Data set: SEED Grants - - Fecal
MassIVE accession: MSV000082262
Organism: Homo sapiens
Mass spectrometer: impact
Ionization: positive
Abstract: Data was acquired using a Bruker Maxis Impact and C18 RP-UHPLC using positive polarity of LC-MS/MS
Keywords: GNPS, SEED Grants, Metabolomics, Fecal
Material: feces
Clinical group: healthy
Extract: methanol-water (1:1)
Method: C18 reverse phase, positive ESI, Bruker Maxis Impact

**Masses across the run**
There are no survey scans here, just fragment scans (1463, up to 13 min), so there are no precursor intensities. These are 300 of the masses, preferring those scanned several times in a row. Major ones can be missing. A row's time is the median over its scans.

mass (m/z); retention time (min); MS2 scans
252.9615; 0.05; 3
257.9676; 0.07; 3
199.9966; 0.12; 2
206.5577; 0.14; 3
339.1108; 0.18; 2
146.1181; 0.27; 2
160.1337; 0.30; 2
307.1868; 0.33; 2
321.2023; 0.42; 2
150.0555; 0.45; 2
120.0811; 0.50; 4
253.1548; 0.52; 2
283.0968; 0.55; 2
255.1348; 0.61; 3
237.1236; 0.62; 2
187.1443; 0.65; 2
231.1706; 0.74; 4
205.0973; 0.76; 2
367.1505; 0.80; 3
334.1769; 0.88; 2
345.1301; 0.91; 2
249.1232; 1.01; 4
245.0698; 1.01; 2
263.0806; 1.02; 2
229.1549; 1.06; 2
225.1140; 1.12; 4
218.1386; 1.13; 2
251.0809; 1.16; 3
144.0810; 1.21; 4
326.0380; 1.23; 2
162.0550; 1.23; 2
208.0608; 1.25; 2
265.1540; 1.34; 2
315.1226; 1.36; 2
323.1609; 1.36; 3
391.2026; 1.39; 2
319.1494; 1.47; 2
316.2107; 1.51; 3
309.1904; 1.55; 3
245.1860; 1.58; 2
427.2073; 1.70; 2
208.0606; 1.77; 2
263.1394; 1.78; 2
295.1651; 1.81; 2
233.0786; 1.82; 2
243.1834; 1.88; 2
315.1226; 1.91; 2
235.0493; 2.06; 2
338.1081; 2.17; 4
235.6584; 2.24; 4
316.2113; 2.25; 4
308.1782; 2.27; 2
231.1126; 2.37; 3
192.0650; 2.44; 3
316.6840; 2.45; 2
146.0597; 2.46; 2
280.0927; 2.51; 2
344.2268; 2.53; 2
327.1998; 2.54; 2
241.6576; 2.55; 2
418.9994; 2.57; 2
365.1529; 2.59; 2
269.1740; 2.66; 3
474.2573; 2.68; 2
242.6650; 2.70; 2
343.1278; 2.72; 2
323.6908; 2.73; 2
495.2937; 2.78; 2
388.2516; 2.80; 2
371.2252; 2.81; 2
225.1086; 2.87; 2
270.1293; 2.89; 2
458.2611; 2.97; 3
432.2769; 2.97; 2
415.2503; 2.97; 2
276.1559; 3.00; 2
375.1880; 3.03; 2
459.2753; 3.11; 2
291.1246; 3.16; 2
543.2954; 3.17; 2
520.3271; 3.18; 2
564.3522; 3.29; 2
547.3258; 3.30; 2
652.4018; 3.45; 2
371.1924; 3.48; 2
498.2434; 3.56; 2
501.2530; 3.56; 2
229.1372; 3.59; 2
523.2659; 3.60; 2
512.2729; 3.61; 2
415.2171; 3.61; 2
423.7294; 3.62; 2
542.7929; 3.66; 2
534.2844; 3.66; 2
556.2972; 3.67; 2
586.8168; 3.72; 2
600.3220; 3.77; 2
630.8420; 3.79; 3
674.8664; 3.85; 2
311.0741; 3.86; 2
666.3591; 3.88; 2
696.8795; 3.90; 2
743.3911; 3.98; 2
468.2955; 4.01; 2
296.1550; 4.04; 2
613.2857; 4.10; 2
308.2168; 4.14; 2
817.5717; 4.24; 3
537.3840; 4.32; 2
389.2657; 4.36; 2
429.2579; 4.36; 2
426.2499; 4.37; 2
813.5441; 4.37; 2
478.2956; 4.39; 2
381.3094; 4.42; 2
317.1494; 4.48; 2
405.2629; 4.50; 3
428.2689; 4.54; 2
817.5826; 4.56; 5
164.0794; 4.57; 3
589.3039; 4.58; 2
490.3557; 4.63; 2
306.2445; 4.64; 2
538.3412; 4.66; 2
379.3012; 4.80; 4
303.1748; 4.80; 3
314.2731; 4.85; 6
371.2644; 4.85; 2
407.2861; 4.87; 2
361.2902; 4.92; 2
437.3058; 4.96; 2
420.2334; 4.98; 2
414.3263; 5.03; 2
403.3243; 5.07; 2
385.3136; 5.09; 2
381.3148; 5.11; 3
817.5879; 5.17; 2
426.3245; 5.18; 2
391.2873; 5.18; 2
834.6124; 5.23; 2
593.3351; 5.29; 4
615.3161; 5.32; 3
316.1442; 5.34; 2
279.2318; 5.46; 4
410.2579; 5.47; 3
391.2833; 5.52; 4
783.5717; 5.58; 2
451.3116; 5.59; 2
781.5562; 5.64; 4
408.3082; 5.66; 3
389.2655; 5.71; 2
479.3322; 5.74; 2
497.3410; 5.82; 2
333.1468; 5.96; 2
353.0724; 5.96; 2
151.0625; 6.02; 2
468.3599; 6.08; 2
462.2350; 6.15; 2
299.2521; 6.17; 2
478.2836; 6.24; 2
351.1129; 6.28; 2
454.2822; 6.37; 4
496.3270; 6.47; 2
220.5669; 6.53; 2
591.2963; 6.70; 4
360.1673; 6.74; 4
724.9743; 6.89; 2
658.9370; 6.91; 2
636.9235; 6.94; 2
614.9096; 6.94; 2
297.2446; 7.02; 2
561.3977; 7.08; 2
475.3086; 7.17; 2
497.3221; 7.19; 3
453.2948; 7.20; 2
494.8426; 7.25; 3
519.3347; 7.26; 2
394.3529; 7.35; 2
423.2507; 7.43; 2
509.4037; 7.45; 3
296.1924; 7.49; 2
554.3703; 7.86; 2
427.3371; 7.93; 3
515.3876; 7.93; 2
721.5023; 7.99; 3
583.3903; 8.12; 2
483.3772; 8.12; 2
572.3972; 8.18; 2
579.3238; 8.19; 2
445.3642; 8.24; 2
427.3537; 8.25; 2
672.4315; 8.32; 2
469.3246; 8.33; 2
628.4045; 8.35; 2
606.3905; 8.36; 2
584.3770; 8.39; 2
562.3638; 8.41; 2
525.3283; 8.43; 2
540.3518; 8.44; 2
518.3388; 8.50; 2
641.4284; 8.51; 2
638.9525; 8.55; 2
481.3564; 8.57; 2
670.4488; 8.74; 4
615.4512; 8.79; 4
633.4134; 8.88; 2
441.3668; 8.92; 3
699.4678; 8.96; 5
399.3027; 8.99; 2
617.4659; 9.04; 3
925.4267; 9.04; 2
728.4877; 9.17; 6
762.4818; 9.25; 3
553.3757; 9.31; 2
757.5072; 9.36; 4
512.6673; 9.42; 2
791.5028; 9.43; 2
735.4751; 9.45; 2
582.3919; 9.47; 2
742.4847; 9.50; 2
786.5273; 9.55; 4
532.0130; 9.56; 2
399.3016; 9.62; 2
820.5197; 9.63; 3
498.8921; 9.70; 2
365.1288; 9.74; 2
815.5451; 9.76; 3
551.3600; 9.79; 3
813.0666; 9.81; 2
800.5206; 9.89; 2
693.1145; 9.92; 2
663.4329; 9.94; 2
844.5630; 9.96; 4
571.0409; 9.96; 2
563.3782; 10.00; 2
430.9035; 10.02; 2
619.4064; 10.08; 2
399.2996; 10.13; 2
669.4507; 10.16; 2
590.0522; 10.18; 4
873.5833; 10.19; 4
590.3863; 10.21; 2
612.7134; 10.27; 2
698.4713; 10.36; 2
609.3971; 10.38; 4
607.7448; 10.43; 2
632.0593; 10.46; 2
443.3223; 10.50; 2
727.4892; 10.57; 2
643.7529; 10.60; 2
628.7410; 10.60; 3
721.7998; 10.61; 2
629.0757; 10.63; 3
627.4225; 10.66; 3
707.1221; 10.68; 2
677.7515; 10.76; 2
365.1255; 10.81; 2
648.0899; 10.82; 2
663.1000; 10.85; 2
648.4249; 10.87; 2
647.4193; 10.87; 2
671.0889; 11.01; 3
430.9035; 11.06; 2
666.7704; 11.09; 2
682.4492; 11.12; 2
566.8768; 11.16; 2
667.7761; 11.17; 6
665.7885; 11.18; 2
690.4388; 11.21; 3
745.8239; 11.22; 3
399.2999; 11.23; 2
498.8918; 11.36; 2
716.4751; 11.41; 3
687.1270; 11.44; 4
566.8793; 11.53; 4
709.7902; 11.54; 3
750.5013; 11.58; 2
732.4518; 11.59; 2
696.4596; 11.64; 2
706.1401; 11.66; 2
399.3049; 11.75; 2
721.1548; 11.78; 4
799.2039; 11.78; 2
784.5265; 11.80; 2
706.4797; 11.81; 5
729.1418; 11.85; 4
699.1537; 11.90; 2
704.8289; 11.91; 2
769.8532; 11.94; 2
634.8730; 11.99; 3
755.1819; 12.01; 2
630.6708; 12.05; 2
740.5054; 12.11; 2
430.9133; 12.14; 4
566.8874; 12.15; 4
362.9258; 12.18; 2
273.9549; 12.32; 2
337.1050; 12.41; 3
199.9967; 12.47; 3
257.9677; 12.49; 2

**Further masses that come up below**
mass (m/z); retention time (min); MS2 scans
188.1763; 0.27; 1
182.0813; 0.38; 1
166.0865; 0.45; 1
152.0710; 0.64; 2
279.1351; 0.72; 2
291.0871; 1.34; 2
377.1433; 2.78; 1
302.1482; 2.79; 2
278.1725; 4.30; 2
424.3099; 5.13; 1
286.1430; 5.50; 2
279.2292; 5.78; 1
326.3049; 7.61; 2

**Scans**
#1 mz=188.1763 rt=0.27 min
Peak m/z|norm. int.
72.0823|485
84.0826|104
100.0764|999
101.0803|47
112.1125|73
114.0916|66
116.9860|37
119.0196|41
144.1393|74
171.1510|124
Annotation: Level 3: C9H21N3O | [M+H]+ | N1-Acetylspermidine or isomer | CC(=O)NCCCNCCCCN. Belongs to Organic acids and derivatives > Carboximidic acids and derivatives.
Peak formulas, by exact mass: 72.0823 C4H10N+ loss of C5H12N2O; 84.0826 C5H10N+ loss of C4H12N2O; 100.0764 C5H10NO+ loss of C4H12N2; 112.1125 C7H14N+ loss of C2H8N2O; 114.0916 C6H12NO+ loss of C3H10N2; 171.1510 C9H19N2O+ loss of NH3

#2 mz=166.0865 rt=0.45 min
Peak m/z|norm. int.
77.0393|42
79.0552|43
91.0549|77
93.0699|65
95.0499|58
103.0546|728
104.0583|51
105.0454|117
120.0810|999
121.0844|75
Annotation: Neutral formula C9H11NO2 ([M+H]+); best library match Phenylalanine, SMILES NC(Cc1ccccc1)C(=O)O. Compound class: Organic acids and derivatives > Carboxylic acids and derivatives.
Peak formulas, by exact mass: 79.0552 C6H7+ loss of C3H5NO2; 91.0549 C7H7+ benzyl/tropylium; 93.0699 C7H9+ loss of C2H3NO2; 95.0499 C6H7O+ loss of C3H5NO; 103.0546 C8H7+ loss of CH5NO2; 120.0810 C8H10N+ phenylalanine immonium

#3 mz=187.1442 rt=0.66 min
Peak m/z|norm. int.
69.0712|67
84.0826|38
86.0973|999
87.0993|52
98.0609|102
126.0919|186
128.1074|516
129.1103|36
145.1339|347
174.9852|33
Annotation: Level 3: C9H18N2O2 | [M+H]+ | N-(5-acetamidopentyl)acetamide or isomer | CC(=O)NCCCCCNC(C)=O. Compound class: Organic acids and derivatives > Carboxylic acids and derivatives.
Peak formulas, by exact mass: 69.0712 C5H9+ loss of C4H10N2O2; 86.0973 C5H12N+ loss of C4H7NO2; 126.0919 C7H12NO+ loss of C2H7NO; 128.1074 C7H14NO+ loss of C2H5NO; 145.1339 C7H17N2O+ loss of C2H2O

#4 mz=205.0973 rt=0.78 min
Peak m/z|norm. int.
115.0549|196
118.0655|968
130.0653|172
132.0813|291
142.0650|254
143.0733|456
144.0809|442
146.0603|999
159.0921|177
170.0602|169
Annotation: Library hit: Tryptophan; C11H12N2O2; [M+H]+; NC(Cc1c[nH]c2ccccc12)C(=O)O. Class: Organoheterocyclic compounds > Indoles and derivatives.
Peak formulas, by exact mass: 115.0549 C9H7+ loss of C2H6N2O2; 118.0655 C8H8N+ loss of C3H5NO2; 130.0653 C9H8N+ indolylmethyl (quinolinium); 132.0813 C9H10N+ loss of C2H3NO2; 142.0650 C10H8N+ loss of CH5NO2; 144.0809 C10H10N+ loss of CH3NO2; 146.0603 C9H8NO+ loss of C2H5NO; 159.0921 C10H11N2+ tryptophan immonium; 170.0602 C11H8NO+ loss of H2O + NH3

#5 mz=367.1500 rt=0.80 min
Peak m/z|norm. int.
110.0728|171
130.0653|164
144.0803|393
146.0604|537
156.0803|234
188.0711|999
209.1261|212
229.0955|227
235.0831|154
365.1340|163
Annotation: [M+H]+ of C17H22N2O7; best candidate, uncertain: 1-beta-D-Glucopyranosyl-L-tryptophan, NC(Cc1cn(C2OC(CO)C(O)C(O)C2O)c2ccccc12)C(=O)O. Confidence 0.67. Likely class: Nucleoside and nucleotide analogues.
Ranked candidates for C17H22N2O7 [M+H]+: 1-beta-D-Glucopyranosyl-L-tryptophan, NC(Cc1cn(C2OC(CO)C(O)C(O)C2O)c2ccccc12)C(=O)O (0.67); Tryptophan 2-C-mannoside, NC(Cc1c(C2OC(CO)C(O)C(O)C2O)[nH]c2ccccc12)C(=O)O (0.09); something else (0.24)
Peak formulas, by exact mass: 130.0653 C9H8N+; 144.0803 C10H10N+; 146.0604 C9H8NO+; 156.0803 C11H10N+; 188.0711 C11H10NO2+ loss of C6H13NO5; 235.0831 C9H15O7+ loss of C8H8N2

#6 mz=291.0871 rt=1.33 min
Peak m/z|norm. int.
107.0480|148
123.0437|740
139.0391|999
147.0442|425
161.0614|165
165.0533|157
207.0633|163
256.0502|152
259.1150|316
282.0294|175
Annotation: Tentatively epicatechin, Oc1cc(O)c2c(c1)OC(c1ccc(O)c(O)c1)C(O)C2 or a related isomer (C15H14O6, [M+H]+). Confidence 0.70. Likely class: Flavonoids.
Ranked candidates for C15H14O6 [M+H]+: epicatechin, Oc1cc(O)c2c(c1)OC(c1ccc(O)c(O)c1)C(O)C2 (0.38); 3`,4,4`,5,7-Pentahydroxyflavan, Oc1cc(O)c2c(c1)OC(c1ccc(O)c(O)c1)CC2O (0.17); something else (0.45)
Peak formulas, by exact mass: 107.0480 C7H7O+ loss of C8H8O5; 123.0437 C7H7O2+ loss of C8H8O4; 139.0391 C7H7O3+ loss of C8H8O3; 147.0442 C9H7O2+ loss of C6H8O4; 161.0614 C10H9O2+ loss of C5H6O4; 165.0533 C9H9O3+ loss of C6H6O3

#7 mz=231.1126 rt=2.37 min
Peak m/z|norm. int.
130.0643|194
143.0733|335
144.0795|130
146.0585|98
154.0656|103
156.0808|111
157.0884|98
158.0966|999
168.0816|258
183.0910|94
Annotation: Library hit: Tetrahydroharman-3-carboxylic acid; C13H14N2O2; [M+H]+; CC1NC(C(=O)O)Cc2c1[nH]c1ccccc21. Compound class: Alkaloids and derivatives > Harmala alkaloids.
Peak formulas, by exact mass: 130.0643 C9H8N+ indolylmethyl (quinolinium); 154.0656 C11H8N+ loss of C2H7NO2; 156.0808 C11H10N+ loss of C2H5NO2; 158.0966 C11H12N+ loss of C2H3NO2; 168.0816 C12H10N+ loss of CH5NO2

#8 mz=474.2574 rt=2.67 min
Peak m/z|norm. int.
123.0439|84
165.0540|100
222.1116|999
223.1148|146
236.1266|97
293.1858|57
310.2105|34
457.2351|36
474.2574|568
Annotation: Likely Di-dihydrocaffeoyl spermidine, O=C(CCc1ccc(O)c(O)c1)NCCCCNCCCNC(=O)CCc1ccc(O)c(O)c1 (C25H35N3O6, [M+H]+). Confidence 0.79. Likely class: Phenols.
Ranked candidates for C25H35N3O6 [M+H]+: Di-dihydrocaffeoyl spermidine, O=C(CCc1ccc(O)c(O)c1)NCCCCNCCCNC(=O)CCc1ccc(O)c(O)c1 (0.79); NCCCCN(CCCNC(=O)CCc1ccc(O)c(O)c1)C(=O)CCc1ccc(O)c(O)c1 (0.06); NCCCNCCCCN(C(=O)CCc1ccc(O)c(O)c1)C(=O)CCc1ccc(O)c(O)c1 (0.03); NCCCN(CCCCNC(=O)CCc1ccc(O)c(O)c1)C(=O)CCc1ccc(O)c(O)c1 (0.03); something else (0.09)
Peak formulas, by exact mass: 123.0439 C7H7O2+; 293.1858 C16H25N2O3+ loss of C9H11NO3; 474.2574 precursor

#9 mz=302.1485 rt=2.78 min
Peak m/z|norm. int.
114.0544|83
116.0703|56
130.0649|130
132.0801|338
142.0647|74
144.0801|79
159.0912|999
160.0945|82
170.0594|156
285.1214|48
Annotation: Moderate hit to trp-pro, NC(Cc1c[nH]c2ccccc12)C(=O)N1CCCC1C(=O)O; C16H19N3O3 as [M+H]+. The formula is firmer than the structure. (Organic acids and derivatives > Carboxylic acids and derivatives).
Peak formulas, by exact mass: 132.0801 C9H10N+ loss of C7H10N2O3; 144.0801 C10H10N+ loss of C6H10N2O3; 159.0912 C10H11N2+ loss of C6H9NO3; 170.0594 C11H8NO+ loss of C5H12N2O2; 285.1214 C16H17N2O3+ loss of NH3

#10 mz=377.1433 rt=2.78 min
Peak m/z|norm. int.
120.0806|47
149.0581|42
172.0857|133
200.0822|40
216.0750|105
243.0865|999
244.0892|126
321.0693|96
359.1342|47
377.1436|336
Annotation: Tentative: Riboflavin (C17H20N4O6, [M+H]+), OC(C(O)CO)C(O)Cn1c2nc(=O)[nH]c(=O)c-2nc2cc(C)c(C)cc21, or a close isomer. Compound class: Organoheterocyclic compounds / Pteridines and derivatives.
Peak formulas, by exact mass: 172.0857 C10H10N3+; 200.0822 C11H10N3O+ loss of C6H11NO5; 359.1342 C17H19N4O5+ loss of H2O; 377.1436 precursor

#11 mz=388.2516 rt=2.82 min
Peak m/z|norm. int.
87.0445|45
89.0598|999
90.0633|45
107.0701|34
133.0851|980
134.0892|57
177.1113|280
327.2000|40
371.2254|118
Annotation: Likely Octaethylene glycol, OCCOCCOCCOCCOCCOCCOCCOCCO (C16H34O9, [M+NH4]+). Confidence 0.88. Likely class: Organooxygen compounds.
Ranked candidates for C16H34O9 [M+NH4]+: Octaethylene glycol, OCCOCCOCCOCCOCCOCCOCCOCCO (0.88); something else (0.12)
Peak formulas, by exact mass: 87.0445 C4H7O2+; 89.0598 C4H9O2+; 133.0851 C6H13O3+; 177.1113 C8H17O4+; 371.2254 C16H35O9+ loss of NH3

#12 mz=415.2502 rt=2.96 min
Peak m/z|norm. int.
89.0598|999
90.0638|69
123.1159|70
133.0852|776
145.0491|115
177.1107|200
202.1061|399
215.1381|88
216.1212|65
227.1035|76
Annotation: [M+H]+ of C18H38O10; best candidate, uncertain: Nonaethylene glycol, OCCOCCOCCOCCOCCOCCOCCOCCOCCO. Confidence 0.66.
Ranked candidates for C18H38O10 [M+H]+: Nonaethylene glycol, OCCOCCOCCOCCOCCOCCOCCOCCOCCO (0.66); something else (0.34)
Peak formulas, by exact mass: 89.0598 C4H9O2+; 123.1159 C9H15+; 133.0852 C6H13O3+; 145.0491 C6H9O4+; 177.1107 C8H17O4+

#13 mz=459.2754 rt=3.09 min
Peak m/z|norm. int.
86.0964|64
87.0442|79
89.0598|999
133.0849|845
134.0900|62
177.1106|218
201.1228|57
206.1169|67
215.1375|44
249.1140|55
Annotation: Likely decaethylene glycol, OCCOCCOCCOCCOCCOCCOCCOCCOCCOCCO (C20H42O11, [M+H]+). Confidence 0.79. Likely class: Organooxygen compounds. This scan alone may not settle the call.
Ranked candidates for C20H42O11 [M+H]+: decaethylene glycol, OCCOCCOCCOCCOCCOCCOCCOCCOCCOCCO (0.79); something else (0.21)
Peak formulas, by exact mass: 87.0442 C4H7O2+; 89.0598 C4H9O2+; 133.0849 C6H13O3+; 249.1140 C14H17O4+

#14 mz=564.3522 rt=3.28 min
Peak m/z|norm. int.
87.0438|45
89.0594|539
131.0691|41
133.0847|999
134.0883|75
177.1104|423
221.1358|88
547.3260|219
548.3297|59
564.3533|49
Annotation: Best structure, with high confidence: dodecaethylene glycol, OCCOCCOCCOCCOCCOCCOCCOCCOCCOCCOCCOCCO (C24H50O13, [M+NH4]+). Confidence 0.95. Likely class: Organooxygen compounds.
Ranked candidates for C24H50O13 [M+NH4]+: dodecaethylene glycol, OCCOCCOCCOCCOCCOCCOCCOCCOCCOCCOCCOCCO (0.95); something else (0.05)
Peak formulas, by exact mass: 87.0438 C4H7O2+; 89.0594 C4H9O2+; 131.0691 C6H11O3+; 133.0847 C6H13O3+; 221.1358 C17H17+

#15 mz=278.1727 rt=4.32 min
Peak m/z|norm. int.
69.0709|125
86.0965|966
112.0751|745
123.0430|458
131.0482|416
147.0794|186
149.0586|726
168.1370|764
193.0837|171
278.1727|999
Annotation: Likely O=C(CCCCc1ccc(O)c(O)c1)N1CCCCC1 (C16H23NO3, [M+H]+). Confidence 0.75. Likely class: Piperidines.
Ranked candidates for C16H23NO3 [M+H]+: O=C(CCCCc1ccc(O)c(O)c1)N1CCCCC1 (0.75); something else (0.25)
Peak formulas, by exact mass: 69.0709 C5H9+; 86.0965 C5H12N+ loss of C11H12O3; 112.0751 C6H10NO+ loss of C10H14O2; 123.0430 C7H7O2+ loss of C9H17NO; 131.0482 C9H7O+ loss of C7H17NO2; 147.0794 C10H11O+ loss of C6H13NO2; 149.0586 C9H9O2+ loss of C7H15NO; 168.1370 C10H18NO+ loss of C6H6O2

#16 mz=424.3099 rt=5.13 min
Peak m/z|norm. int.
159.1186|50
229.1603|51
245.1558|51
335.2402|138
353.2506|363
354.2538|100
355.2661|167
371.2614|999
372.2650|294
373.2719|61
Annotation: Likely 3-Dehydrocholic acid, CC(CCC(=O)O)C1CCC2C3C(O)CC4CC(=O)CCC4(C)C3CC(O)C12C or a close isomer (C24H38O5, [M+NH4]+). Confidence 0.86. Likely class: Steroids and steroid derivatives.
Ranked candidates for C24H38O5 [M+NH4]+: 3-Dehydrocholic acid, CC(CCC(=O)O)C1CCC2C3C(O)CC4CC(=O)CCC4(C)C3CC(O)C12C (0.38); something else (0.62)
Peak formulas, by exact mass: 159.1186 C12H15+; 229.1603 C16H21O+; 335.2402 C24H31O+; 353.2506 C24H33O2+; 371.2614 C24H35O3+ loss of 2 H2O + NH3

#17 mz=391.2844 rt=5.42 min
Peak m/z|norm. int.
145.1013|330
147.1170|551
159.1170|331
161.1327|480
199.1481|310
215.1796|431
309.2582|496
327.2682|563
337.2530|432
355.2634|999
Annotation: C24H38O4, seen as [M+H]+. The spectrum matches 12-Ketolithocholic acid, CC(CCC(=O)O)C1CCC2C3CCC4CC(O)CCC4(C)C3CC(=O)C12C (MSI level 2). (Lipids and lipid-like molecules > Steroids and steroid derivatives).
Peak formulas, by exact mass: 145.1013 C11H13+; 147.1170 C11H15+; 159.1170 C12H15+; 161.1327 C12H17+; 199.1481 C15H19+ loss of C9H20O4; 215.1796 C16H23+ loss of C8H16O4; 309.2582 C23H33+; 327.2682 C23H35O+ loss of CH2O2 + H2O; 337.2530 C24H33O+ loss of 3 H2O; 355.2634 C24H35O2+ loss of 2 H2O

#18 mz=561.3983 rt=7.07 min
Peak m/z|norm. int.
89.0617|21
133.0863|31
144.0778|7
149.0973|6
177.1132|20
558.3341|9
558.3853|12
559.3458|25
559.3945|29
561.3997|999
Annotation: Tentatively Octaethylene glycol monododecyl ether, CCCCCCCCCCCCOCCOCCOCCOCCOCCOCCOCCOCCO or a related isomer (C28H58O9, [M+Na]+). Confidence 0.69. Likely class: Organooxygen compounds.
Peak formulas, by exact mass: 89.0617 C4H9O2+; 133.0863 C6H13O3+; 149.0973 C10H13O+; 177.1132 C8H17O4+

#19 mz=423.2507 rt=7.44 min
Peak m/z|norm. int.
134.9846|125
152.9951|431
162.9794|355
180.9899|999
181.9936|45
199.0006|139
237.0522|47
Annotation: [M+H]+ of C20H39O7P; best candidate, uncertain: dibutyl 2-dibutoxyphosphorylbutanedioate, CCCCOC(=O)CC(C(=O)OCCCC)P(=O)(OCCCC)OCCCC. This scan alone may not settle the call. Confidence 0.57.
Ranked candidates for C20H39O7P [M+H]+: dibutyl 2-dibutoxyphosphorylbutanedioate, CCCCOC(=O)CC(C(=O)OCCCC)P(=O)(OCCCC)OCCCC (0.57); something else (0.43)
Peak formulas, by exact mass: 134.9846 C3H4O4P+; 152.9951 C3H6O5P+; 162.9794 C4H4O5P+; 180.9899 C4H6O6P+; 199.0006 C4H8O7P+; 237.0522 C8H14O6P+ loss of C12H26O

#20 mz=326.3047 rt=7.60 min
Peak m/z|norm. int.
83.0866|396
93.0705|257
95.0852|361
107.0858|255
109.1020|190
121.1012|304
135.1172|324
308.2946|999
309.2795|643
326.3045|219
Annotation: A weak lead: NAE 18:1, C20H39NO2, [M+H]+. Confidence 0.51.
Peak formulas, by exact mass: 83.0866 C6H11+; 93.0705 C7H9+; 95.0852 C7H11+; 107.0858 C8H11+; 109.1020 C8H13+; 121.1012 C9H13+; 135.1172 C10H15+; 308.2946 C20H38NO+ loss of H2O; 309.2795 C20H37O2+ loss of NH3; 326.3045 precursor

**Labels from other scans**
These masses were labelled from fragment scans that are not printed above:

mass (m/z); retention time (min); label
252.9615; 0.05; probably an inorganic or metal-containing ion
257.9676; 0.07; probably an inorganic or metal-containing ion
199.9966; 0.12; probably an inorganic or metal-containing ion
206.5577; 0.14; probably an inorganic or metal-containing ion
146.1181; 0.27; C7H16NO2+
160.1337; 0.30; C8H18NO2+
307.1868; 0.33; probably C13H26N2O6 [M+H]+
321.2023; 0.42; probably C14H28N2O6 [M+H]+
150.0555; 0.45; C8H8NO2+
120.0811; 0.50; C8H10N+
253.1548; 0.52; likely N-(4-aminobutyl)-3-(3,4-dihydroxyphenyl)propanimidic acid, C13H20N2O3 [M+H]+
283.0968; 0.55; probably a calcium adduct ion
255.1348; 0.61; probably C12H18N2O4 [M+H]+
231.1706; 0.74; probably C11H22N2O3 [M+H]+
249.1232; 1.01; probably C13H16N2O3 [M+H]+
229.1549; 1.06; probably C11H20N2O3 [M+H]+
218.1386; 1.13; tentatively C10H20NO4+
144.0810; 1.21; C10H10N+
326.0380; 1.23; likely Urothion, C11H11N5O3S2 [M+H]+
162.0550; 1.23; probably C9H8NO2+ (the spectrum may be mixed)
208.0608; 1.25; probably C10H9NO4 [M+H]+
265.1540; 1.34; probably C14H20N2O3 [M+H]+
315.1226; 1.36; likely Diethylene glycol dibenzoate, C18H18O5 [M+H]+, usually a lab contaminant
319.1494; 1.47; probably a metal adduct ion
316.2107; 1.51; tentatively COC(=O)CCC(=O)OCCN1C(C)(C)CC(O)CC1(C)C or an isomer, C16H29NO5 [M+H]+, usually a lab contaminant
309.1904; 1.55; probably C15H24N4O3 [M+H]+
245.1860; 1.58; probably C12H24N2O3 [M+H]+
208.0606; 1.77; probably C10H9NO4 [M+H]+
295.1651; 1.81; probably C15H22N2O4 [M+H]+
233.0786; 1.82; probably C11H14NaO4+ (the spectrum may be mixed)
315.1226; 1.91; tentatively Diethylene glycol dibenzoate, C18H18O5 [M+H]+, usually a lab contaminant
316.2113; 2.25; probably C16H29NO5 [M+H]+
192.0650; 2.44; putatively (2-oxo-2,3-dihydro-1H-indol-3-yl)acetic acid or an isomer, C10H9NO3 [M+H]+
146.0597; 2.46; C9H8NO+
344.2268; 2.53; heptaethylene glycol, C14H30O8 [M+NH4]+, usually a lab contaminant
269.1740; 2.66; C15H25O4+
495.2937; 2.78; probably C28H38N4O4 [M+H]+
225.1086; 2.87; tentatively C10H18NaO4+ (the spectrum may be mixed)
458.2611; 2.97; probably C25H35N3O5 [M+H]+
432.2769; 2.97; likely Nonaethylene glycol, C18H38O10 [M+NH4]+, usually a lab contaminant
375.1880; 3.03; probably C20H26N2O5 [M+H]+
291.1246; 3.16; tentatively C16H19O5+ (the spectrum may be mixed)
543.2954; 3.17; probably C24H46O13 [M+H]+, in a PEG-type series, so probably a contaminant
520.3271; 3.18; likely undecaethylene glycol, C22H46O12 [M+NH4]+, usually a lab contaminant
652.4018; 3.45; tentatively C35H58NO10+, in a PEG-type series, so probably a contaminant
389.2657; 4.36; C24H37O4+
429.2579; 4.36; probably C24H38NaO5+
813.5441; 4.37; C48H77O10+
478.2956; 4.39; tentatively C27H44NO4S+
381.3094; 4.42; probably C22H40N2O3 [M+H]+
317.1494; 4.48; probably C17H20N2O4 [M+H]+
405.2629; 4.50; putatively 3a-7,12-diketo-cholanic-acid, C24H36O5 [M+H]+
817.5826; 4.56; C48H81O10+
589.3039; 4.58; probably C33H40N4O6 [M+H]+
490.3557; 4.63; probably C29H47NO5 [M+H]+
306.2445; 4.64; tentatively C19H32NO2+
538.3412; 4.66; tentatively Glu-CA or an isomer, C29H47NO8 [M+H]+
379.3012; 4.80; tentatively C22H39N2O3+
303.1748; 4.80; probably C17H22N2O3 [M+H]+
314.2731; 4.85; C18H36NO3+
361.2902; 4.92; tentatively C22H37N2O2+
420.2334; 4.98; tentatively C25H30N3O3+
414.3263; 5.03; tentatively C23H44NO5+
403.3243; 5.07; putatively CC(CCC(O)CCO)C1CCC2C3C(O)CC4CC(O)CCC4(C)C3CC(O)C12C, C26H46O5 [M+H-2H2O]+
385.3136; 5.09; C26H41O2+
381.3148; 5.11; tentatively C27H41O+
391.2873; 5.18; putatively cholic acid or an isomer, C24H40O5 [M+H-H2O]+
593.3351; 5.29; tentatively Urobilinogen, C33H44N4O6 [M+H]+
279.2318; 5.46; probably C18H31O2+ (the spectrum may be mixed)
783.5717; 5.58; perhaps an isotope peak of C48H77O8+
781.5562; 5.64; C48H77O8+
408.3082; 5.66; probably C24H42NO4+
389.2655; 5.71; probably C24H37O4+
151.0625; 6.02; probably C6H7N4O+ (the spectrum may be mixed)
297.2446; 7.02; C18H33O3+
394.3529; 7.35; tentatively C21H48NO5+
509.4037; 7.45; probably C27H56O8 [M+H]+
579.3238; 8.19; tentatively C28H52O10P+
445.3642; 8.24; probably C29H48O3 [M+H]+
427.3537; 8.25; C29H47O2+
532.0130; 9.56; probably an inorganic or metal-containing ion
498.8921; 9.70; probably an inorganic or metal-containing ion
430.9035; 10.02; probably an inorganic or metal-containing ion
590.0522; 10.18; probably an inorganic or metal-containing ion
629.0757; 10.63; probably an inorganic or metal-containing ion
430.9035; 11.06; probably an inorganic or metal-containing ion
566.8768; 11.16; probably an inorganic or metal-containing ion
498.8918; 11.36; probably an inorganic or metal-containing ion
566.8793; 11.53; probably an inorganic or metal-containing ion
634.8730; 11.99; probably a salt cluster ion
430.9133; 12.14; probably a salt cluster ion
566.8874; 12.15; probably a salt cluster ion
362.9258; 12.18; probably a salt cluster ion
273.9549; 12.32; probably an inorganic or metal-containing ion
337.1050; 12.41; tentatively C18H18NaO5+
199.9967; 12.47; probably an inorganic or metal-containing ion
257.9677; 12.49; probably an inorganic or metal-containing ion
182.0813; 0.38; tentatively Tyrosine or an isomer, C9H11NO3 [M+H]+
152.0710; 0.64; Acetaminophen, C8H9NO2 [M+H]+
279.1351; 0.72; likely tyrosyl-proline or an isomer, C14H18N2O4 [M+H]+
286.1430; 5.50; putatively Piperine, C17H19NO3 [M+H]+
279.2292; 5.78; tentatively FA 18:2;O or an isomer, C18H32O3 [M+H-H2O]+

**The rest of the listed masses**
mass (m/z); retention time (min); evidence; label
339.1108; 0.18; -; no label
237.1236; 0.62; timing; probably [M+H-H2O]+ of the molecule that gives 255.1348 (C12H18N2O4)
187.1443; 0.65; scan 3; tentatively N-(5-acetamidopentyl)acetamide or an isomer, C9H18N2O2 [M+H]+
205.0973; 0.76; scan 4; putatively Tryptophan, C11H12N2O2 [M+H]+
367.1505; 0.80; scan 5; tentatively 1-beta-D-Glucopyranosyl-L-tryptophan, C17H22N2O7 [M+H]+
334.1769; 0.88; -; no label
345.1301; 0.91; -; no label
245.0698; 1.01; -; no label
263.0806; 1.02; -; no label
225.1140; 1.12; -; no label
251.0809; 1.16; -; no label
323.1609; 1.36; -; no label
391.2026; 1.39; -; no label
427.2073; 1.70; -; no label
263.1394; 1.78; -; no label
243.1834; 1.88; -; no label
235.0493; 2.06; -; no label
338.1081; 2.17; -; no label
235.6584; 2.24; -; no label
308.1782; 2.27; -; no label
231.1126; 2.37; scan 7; putatively Tetrahydroharman-3-carboxylic acid, C13H14N2O2 [M+H]+
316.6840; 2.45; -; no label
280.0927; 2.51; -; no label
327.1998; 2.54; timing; probably [M+H]+ of the molecule that gives 344.2268 (heptaethylene glycol), usually a lab contaminant
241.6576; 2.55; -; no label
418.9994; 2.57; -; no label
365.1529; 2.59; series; likely an ethoxylated polymer, in a series 44.026 Da apart in neutral mass
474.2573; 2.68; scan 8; likely Di-dihydrocaffeoyl spermidine, C25H35N3O6 [M+H]+
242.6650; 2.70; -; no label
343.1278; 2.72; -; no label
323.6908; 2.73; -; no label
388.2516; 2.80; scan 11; likely Octaethylene glycol, C16H34O9 [M+NH4]+, usually a lab contaminant
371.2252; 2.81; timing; probably [M+H]+ of the molecule that gives 388.2516 (likely Octaethylene glycol), usually a lab contaminant
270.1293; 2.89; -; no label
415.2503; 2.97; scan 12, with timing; probably [M+H]+ of the molecule that gives 432.2769 (likely Nonaethylene glycol), usually a lab contaminant
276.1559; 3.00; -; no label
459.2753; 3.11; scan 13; likely decaethylene glycol, C20H42O11 [M+H]+, usually a lab contaminant
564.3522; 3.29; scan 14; dodecaethylene glycol, C24H50O13 [M+NH4]+, usually a lab contaminant
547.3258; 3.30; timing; probably [M+H]+ of the molecule that gives 564.3522 (dodecaethylene glycol), usually a lab contaminant
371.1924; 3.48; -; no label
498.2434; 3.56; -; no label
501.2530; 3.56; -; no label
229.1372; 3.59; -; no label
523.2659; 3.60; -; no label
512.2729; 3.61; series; likely an ethoxylated polymer, in a series 44.026 Da apart in neutral mass
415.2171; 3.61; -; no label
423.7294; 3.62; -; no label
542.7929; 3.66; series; likely an ethoxylated polymer, in a series 44.026 Da apart in neutral mass
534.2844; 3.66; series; likely an ethoxylated polymer, in a series 44.026 Da apart in neutral mass
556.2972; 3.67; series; likely an ethoxylated polymer, in a series 44.026 Da apart in neutral mass
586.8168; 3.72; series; likely an ethoxylated polymer, in a series 44.026 Da apart in neutral mass
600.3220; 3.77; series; likely an ethoxylated polymer, in a series 44.026 Da apart in neutral mass
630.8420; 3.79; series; likely an ethoxylated polymer, in a series 44.026 Da apart in neutral mass
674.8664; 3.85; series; likely an ethoxylated polymer, in a series 44.026 Da apart in neutral mass
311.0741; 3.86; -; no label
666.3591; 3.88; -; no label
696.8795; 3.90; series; likely an ethoxylated polymer, in a series 44.026 Da apart in neutral mass
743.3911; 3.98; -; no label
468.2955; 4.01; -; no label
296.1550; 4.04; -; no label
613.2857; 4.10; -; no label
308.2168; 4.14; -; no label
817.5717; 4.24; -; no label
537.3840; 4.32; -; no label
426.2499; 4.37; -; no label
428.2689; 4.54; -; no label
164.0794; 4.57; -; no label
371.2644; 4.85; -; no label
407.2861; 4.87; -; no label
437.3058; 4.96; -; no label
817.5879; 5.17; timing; probably [2M+H]+ of the molecule that gives 391.2873 (putatively cholic acid or an isomer)
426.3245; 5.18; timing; probably [M+NH4]+ of the molecule that gives 391.2873 (putatively cholic acid or an isomer)
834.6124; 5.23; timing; probably [2M+NH4]+ of the molecule that gives 391.2873 (putatively cholic acid or an isomer)
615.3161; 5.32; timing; probably [M+Na]+ of the molecule that gives 593.3351 (tentatively Urobilinogen)
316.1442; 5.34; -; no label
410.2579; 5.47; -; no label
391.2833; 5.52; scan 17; putatively 12-Ketolithocholic acid, C24H38O4 [M+H]+
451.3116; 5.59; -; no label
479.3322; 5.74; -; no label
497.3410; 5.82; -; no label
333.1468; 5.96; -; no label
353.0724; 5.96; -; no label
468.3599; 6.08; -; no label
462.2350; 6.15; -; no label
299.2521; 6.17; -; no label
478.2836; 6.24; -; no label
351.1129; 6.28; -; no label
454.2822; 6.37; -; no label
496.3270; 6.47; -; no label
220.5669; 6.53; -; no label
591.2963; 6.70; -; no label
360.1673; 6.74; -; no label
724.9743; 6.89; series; likely an ethoxylated polymer, in a series 44.026 Da apart in neutral mass
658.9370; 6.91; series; likely an ethoxylated polymer, in a series 44.026 Da apart in neutral mass
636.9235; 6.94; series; likely an ethoxylated polymer, in a series 44.026 Da apart in neutral mass
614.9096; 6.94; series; likely an ethoxylated polymer, in a series 44.026 Da apart in neutral mass
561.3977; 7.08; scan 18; tentatively Octaethylene glycol monododecyl ether or an isomer, C28H58O9 [M+Na]+, usually a lab contaminant
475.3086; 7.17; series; likely an ethoxylated polymer, in a series 44.026 Da apart in neutral mass
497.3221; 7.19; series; likely an ethoxylated polymer, in a series 44.026 Da apart in neutral mass
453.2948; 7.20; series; likely an ethoxylated polymer, in a series 44.026 Da apart in neutral mass
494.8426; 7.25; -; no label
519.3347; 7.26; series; likely an ethoxylated polymer, in a series 44.026 Da apart in neutral mass
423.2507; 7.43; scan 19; tentatively dibutyl 2-dibutoxyphosphorylbutanedioate, C20H39O7P [M+H]+, usually a lab contaminant
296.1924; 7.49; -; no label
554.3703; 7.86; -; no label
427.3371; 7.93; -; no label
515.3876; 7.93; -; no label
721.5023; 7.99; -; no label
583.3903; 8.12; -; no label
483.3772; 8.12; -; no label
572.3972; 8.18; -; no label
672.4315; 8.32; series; likely an ethoxylated polymer, in a series 44.026 Da apart in neutral mass
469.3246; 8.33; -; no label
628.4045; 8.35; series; likely an ethoxylated polymer, in a series 44.026 Da apart in neutral mass
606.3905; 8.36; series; likely an ethoxylated polymer, in a series 44.026 Da apart in neutral mass
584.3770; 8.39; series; likely an ethoxylated polymer, in a series 44.026 Da apart in neutral mass
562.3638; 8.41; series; likely an ethoxylated polymer, in a series 44.026 Da apart in neutral mass
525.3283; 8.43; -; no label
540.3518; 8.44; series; likely an ethoxylated polymer, in a series 44.026 Da apart in neutral mass
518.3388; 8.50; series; likely an ethoxylated polymer, in a series 44.026 Da apart in neutral mass
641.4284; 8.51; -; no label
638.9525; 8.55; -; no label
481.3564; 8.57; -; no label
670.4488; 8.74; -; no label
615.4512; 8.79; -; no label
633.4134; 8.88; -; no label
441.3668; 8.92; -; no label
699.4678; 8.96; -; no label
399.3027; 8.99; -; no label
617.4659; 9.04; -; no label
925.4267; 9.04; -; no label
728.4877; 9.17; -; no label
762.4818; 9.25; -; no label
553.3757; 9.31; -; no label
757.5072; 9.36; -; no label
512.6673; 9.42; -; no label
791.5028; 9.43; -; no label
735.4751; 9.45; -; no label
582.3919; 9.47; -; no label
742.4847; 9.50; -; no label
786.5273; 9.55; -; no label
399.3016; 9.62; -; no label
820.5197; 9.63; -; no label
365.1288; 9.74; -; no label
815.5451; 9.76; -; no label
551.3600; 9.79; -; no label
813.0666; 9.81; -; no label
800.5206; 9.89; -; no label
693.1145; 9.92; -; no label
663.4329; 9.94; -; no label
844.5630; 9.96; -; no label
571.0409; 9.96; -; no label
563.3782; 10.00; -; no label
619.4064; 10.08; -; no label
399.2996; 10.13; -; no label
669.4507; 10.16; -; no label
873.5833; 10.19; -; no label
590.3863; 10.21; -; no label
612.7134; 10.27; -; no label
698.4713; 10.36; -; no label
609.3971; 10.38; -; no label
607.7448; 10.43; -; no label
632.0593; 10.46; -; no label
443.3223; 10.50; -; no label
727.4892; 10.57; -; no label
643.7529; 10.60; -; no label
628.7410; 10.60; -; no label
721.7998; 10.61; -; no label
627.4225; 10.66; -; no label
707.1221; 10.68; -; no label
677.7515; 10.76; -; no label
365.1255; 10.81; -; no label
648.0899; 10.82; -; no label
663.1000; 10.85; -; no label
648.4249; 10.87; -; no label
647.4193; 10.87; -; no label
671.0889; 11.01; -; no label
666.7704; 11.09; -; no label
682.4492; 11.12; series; likely an ethoxylated polymer, in a series 44.026 Da apart in neutral mass
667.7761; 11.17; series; likely an ethoxylated polymer, in a series 44.026 Da apart in neutral mass
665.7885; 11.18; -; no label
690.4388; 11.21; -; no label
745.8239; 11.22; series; likely an ethoxylated polymer, in a series 44.026 Da apart in neutral mass
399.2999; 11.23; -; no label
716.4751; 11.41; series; likely an ethoxylated polymer, in a series 44.026 Da apart in neutral mass
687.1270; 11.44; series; likely an ethoxylated polymer, in a series 44.026 Da apart in neutral mass
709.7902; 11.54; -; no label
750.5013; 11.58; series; likely an ethoxylated polymer, in a series 44.026 Da apart in neutral mass
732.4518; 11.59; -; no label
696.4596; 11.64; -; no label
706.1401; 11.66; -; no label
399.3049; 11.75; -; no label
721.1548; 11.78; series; likely an ethoxylated polymer, in a series 44.026 Da apart in neutral mass
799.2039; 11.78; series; likely an ethoxylated polymer, in a series 44.026 Da apart in neutral mass
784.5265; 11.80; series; likely an ethoxylated polymer, in a series 44.026 Da apart in neutral mass
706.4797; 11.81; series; likely an ethoxylated polymer, in a series 44.026 Da apart in neutral mass
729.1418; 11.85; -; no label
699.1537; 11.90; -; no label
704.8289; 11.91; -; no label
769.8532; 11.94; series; likely an ethoxylated polymer, in a series 44.026 Da apart in neutral mass
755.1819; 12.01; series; likely an ethoxylated polymer, in a series 44.026 Da apart in neutral mass
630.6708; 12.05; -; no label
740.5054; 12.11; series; likely an ethoxylated polymer, in a series 44.026 Da apart in neutral mass
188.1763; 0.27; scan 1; tentatively N1-Acetylspermidine or an isomer, C9H21N3O [M+H]+
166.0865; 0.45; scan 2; putatively Phenylalanine, C9H11NO2 [M+H]+
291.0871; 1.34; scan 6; tentatively epicatechin or an isomer, C15H14O6 [M+H]+
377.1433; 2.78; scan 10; tentatively Riboflavin or an isomer, C17H20N4O6 [M+H]+
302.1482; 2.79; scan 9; tentatively trp-pro or an isomer, C16H19N3O3 [M+H]+
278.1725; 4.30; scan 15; likely O=C(CCCCc1ccc(O)c(O)c1)N1CCCCC1, C16H23NO3 [M+H]+
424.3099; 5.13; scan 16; likely 3-Dehydrocholic acid or an isomer, C24H38O5 [M+NH4]+
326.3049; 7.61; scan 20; tentatively NAE 18:1, C20H39NO2 [M+H]+

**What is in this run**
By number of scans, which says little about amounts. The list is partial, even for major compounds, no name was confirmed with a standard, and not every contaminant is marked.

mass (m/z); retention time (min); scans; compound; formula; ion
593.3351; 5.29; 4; tentatively Urobilinogen; C33H44N4O6; [M+H]+
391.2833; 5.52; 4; putatively 12-Ketolithocholic acid; C24H38O4; [M+H]+
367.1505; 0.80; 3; tentatively 1-beta-D-Glucopyranosyl-L-tryptophan; C17H22N2O7; [M+H]+
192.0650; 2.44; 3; putatively (2-oxo-2,3-dihydro-1H-indol-3-yl)acetic acid or an isomer; C10H9NO3; [M+H]+
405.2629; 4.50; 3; putatively 3a-7,12-diketo-cholanic-acid; C24H36O5; [M+H]+
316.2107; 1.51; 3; tentatively COC(=O)CCC(=O)OCCN1C(C)(C)CC(O)CC1(C)C or an isomer, usually a lab contaminant; C16H29NO5; [M+H]+
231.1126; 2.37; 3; putatively Tetrahydroharman-3-carboxylic acid; C13H14N2O2; [M+H]+
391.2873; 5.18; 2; putatively cholic acid or an isomer; C24H40O5; [M+H-H2O]+
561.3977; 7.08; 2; tentatively Octaethylene glycol monododecyl ether or an isomer, usually a lab contaminant; C28H58O9; [M+Na]+
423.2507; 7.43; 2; tentatively dibutyl 2-dibutoxyphosphorylbutanedioate, usually a lab contaminant; C20H39O7P; [M+H]+
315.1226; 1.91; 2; tentatively Diethylene glycol dibenzoate, usually a lab contaminant; C18H18O5; [M+H]+
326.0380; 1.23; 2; likely Urothion; C11H11N5O3S2; [M+H]+
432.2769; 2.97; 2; likely Nonaethylene glycol, usually a lab contaminant; C18H38O10; [M+NH4]+
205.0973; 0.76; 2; putatively Tryptophan; C11H12N2O2; [M+H]+
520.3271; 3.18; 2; likely undecaethylene glycol, usually a lab contaminant; C22H46O12; [M+NH4]+
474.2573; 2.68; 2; likely Di-dihydrocaffeoyl spermidine; C25H35N3O6; [M+H]+
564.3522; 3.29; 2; dodecaethylene glycol, usually a lab contaminant; C24H50O13; [M+NH4]+
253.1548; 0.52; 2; likely N-(4-aminobutyl)-3-(3,4-dihydroxyphenyl)propanimidic acid; C13H20N2O3; [M+H]+
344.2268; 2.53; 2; heptaethylene glycol, usually a lab contaminant; C14H30O8; [M+NH4]+
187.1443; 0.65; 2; tentatively N-(5-acetamidopentyl)acetamide or an isomer; C9H18N2O2; [M+H]+
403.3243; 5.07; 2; putatively CC(CCC(O)CCO)C1CCC2C3C(O)CC4CC(O)CCC4(C)C3CC(O)C12C; C26H46O5; [M+H-2H2O]+
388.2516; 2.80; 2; likely Octaethylene glycol, usually a lab contaminant; C16H34O9; [M+NH4]+
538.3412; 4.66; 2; tentatively Glu-CA or an isomer; C29H47NO8; [M+H]+
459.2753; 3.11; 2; likely decaethylene glycol, usually a lab contaminant; C20H42O11; [M+H]+
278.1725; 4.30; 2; likely O=C(CCCCc1ccc(O)c(O)c1)N1CCCCC1; C16H23NO3; [M+H]+
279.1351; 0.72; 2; likely tyrosyl-proline or an isomer; C14H18N2O4; [M+H]+
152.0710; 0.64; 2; Acetaminophen; C8H9NO2; [M+H]+
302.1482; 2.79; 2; tentatively trp-pro or an isomer; C16H19N3O3; [M+H]+
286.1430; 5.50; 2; putatively Piperine; C17H19NO3; [M+H]+
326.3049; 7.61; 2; tentatively NAE 18:1; C20H39NO2; [M+H]+
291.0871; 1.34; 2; tentatively epicatechin or an isomer; C15H14O6; [M+H]+
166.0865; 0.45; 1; putatively Phenylalanine; C9H11NO2; [M+H]+
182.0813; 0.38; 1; tentatively Tyrosine or an isomer; C9H11NO3; [M+H]+
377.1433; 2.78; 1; tentatively Riboflavin or an isomer; C17H20N4O6; [M+H]+
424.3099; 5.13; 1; likely 3-Dehydrocholic acid or an isomer; C24H38O5; [M+NH4]+
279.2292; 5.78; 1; tentatively FA 18:2;O or an isomer; C18H32O3; [M+H-H2O]+
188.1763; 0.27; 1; tentatively N1-Acetylspermidine or an isomer; C9H21N3O; [M+H]+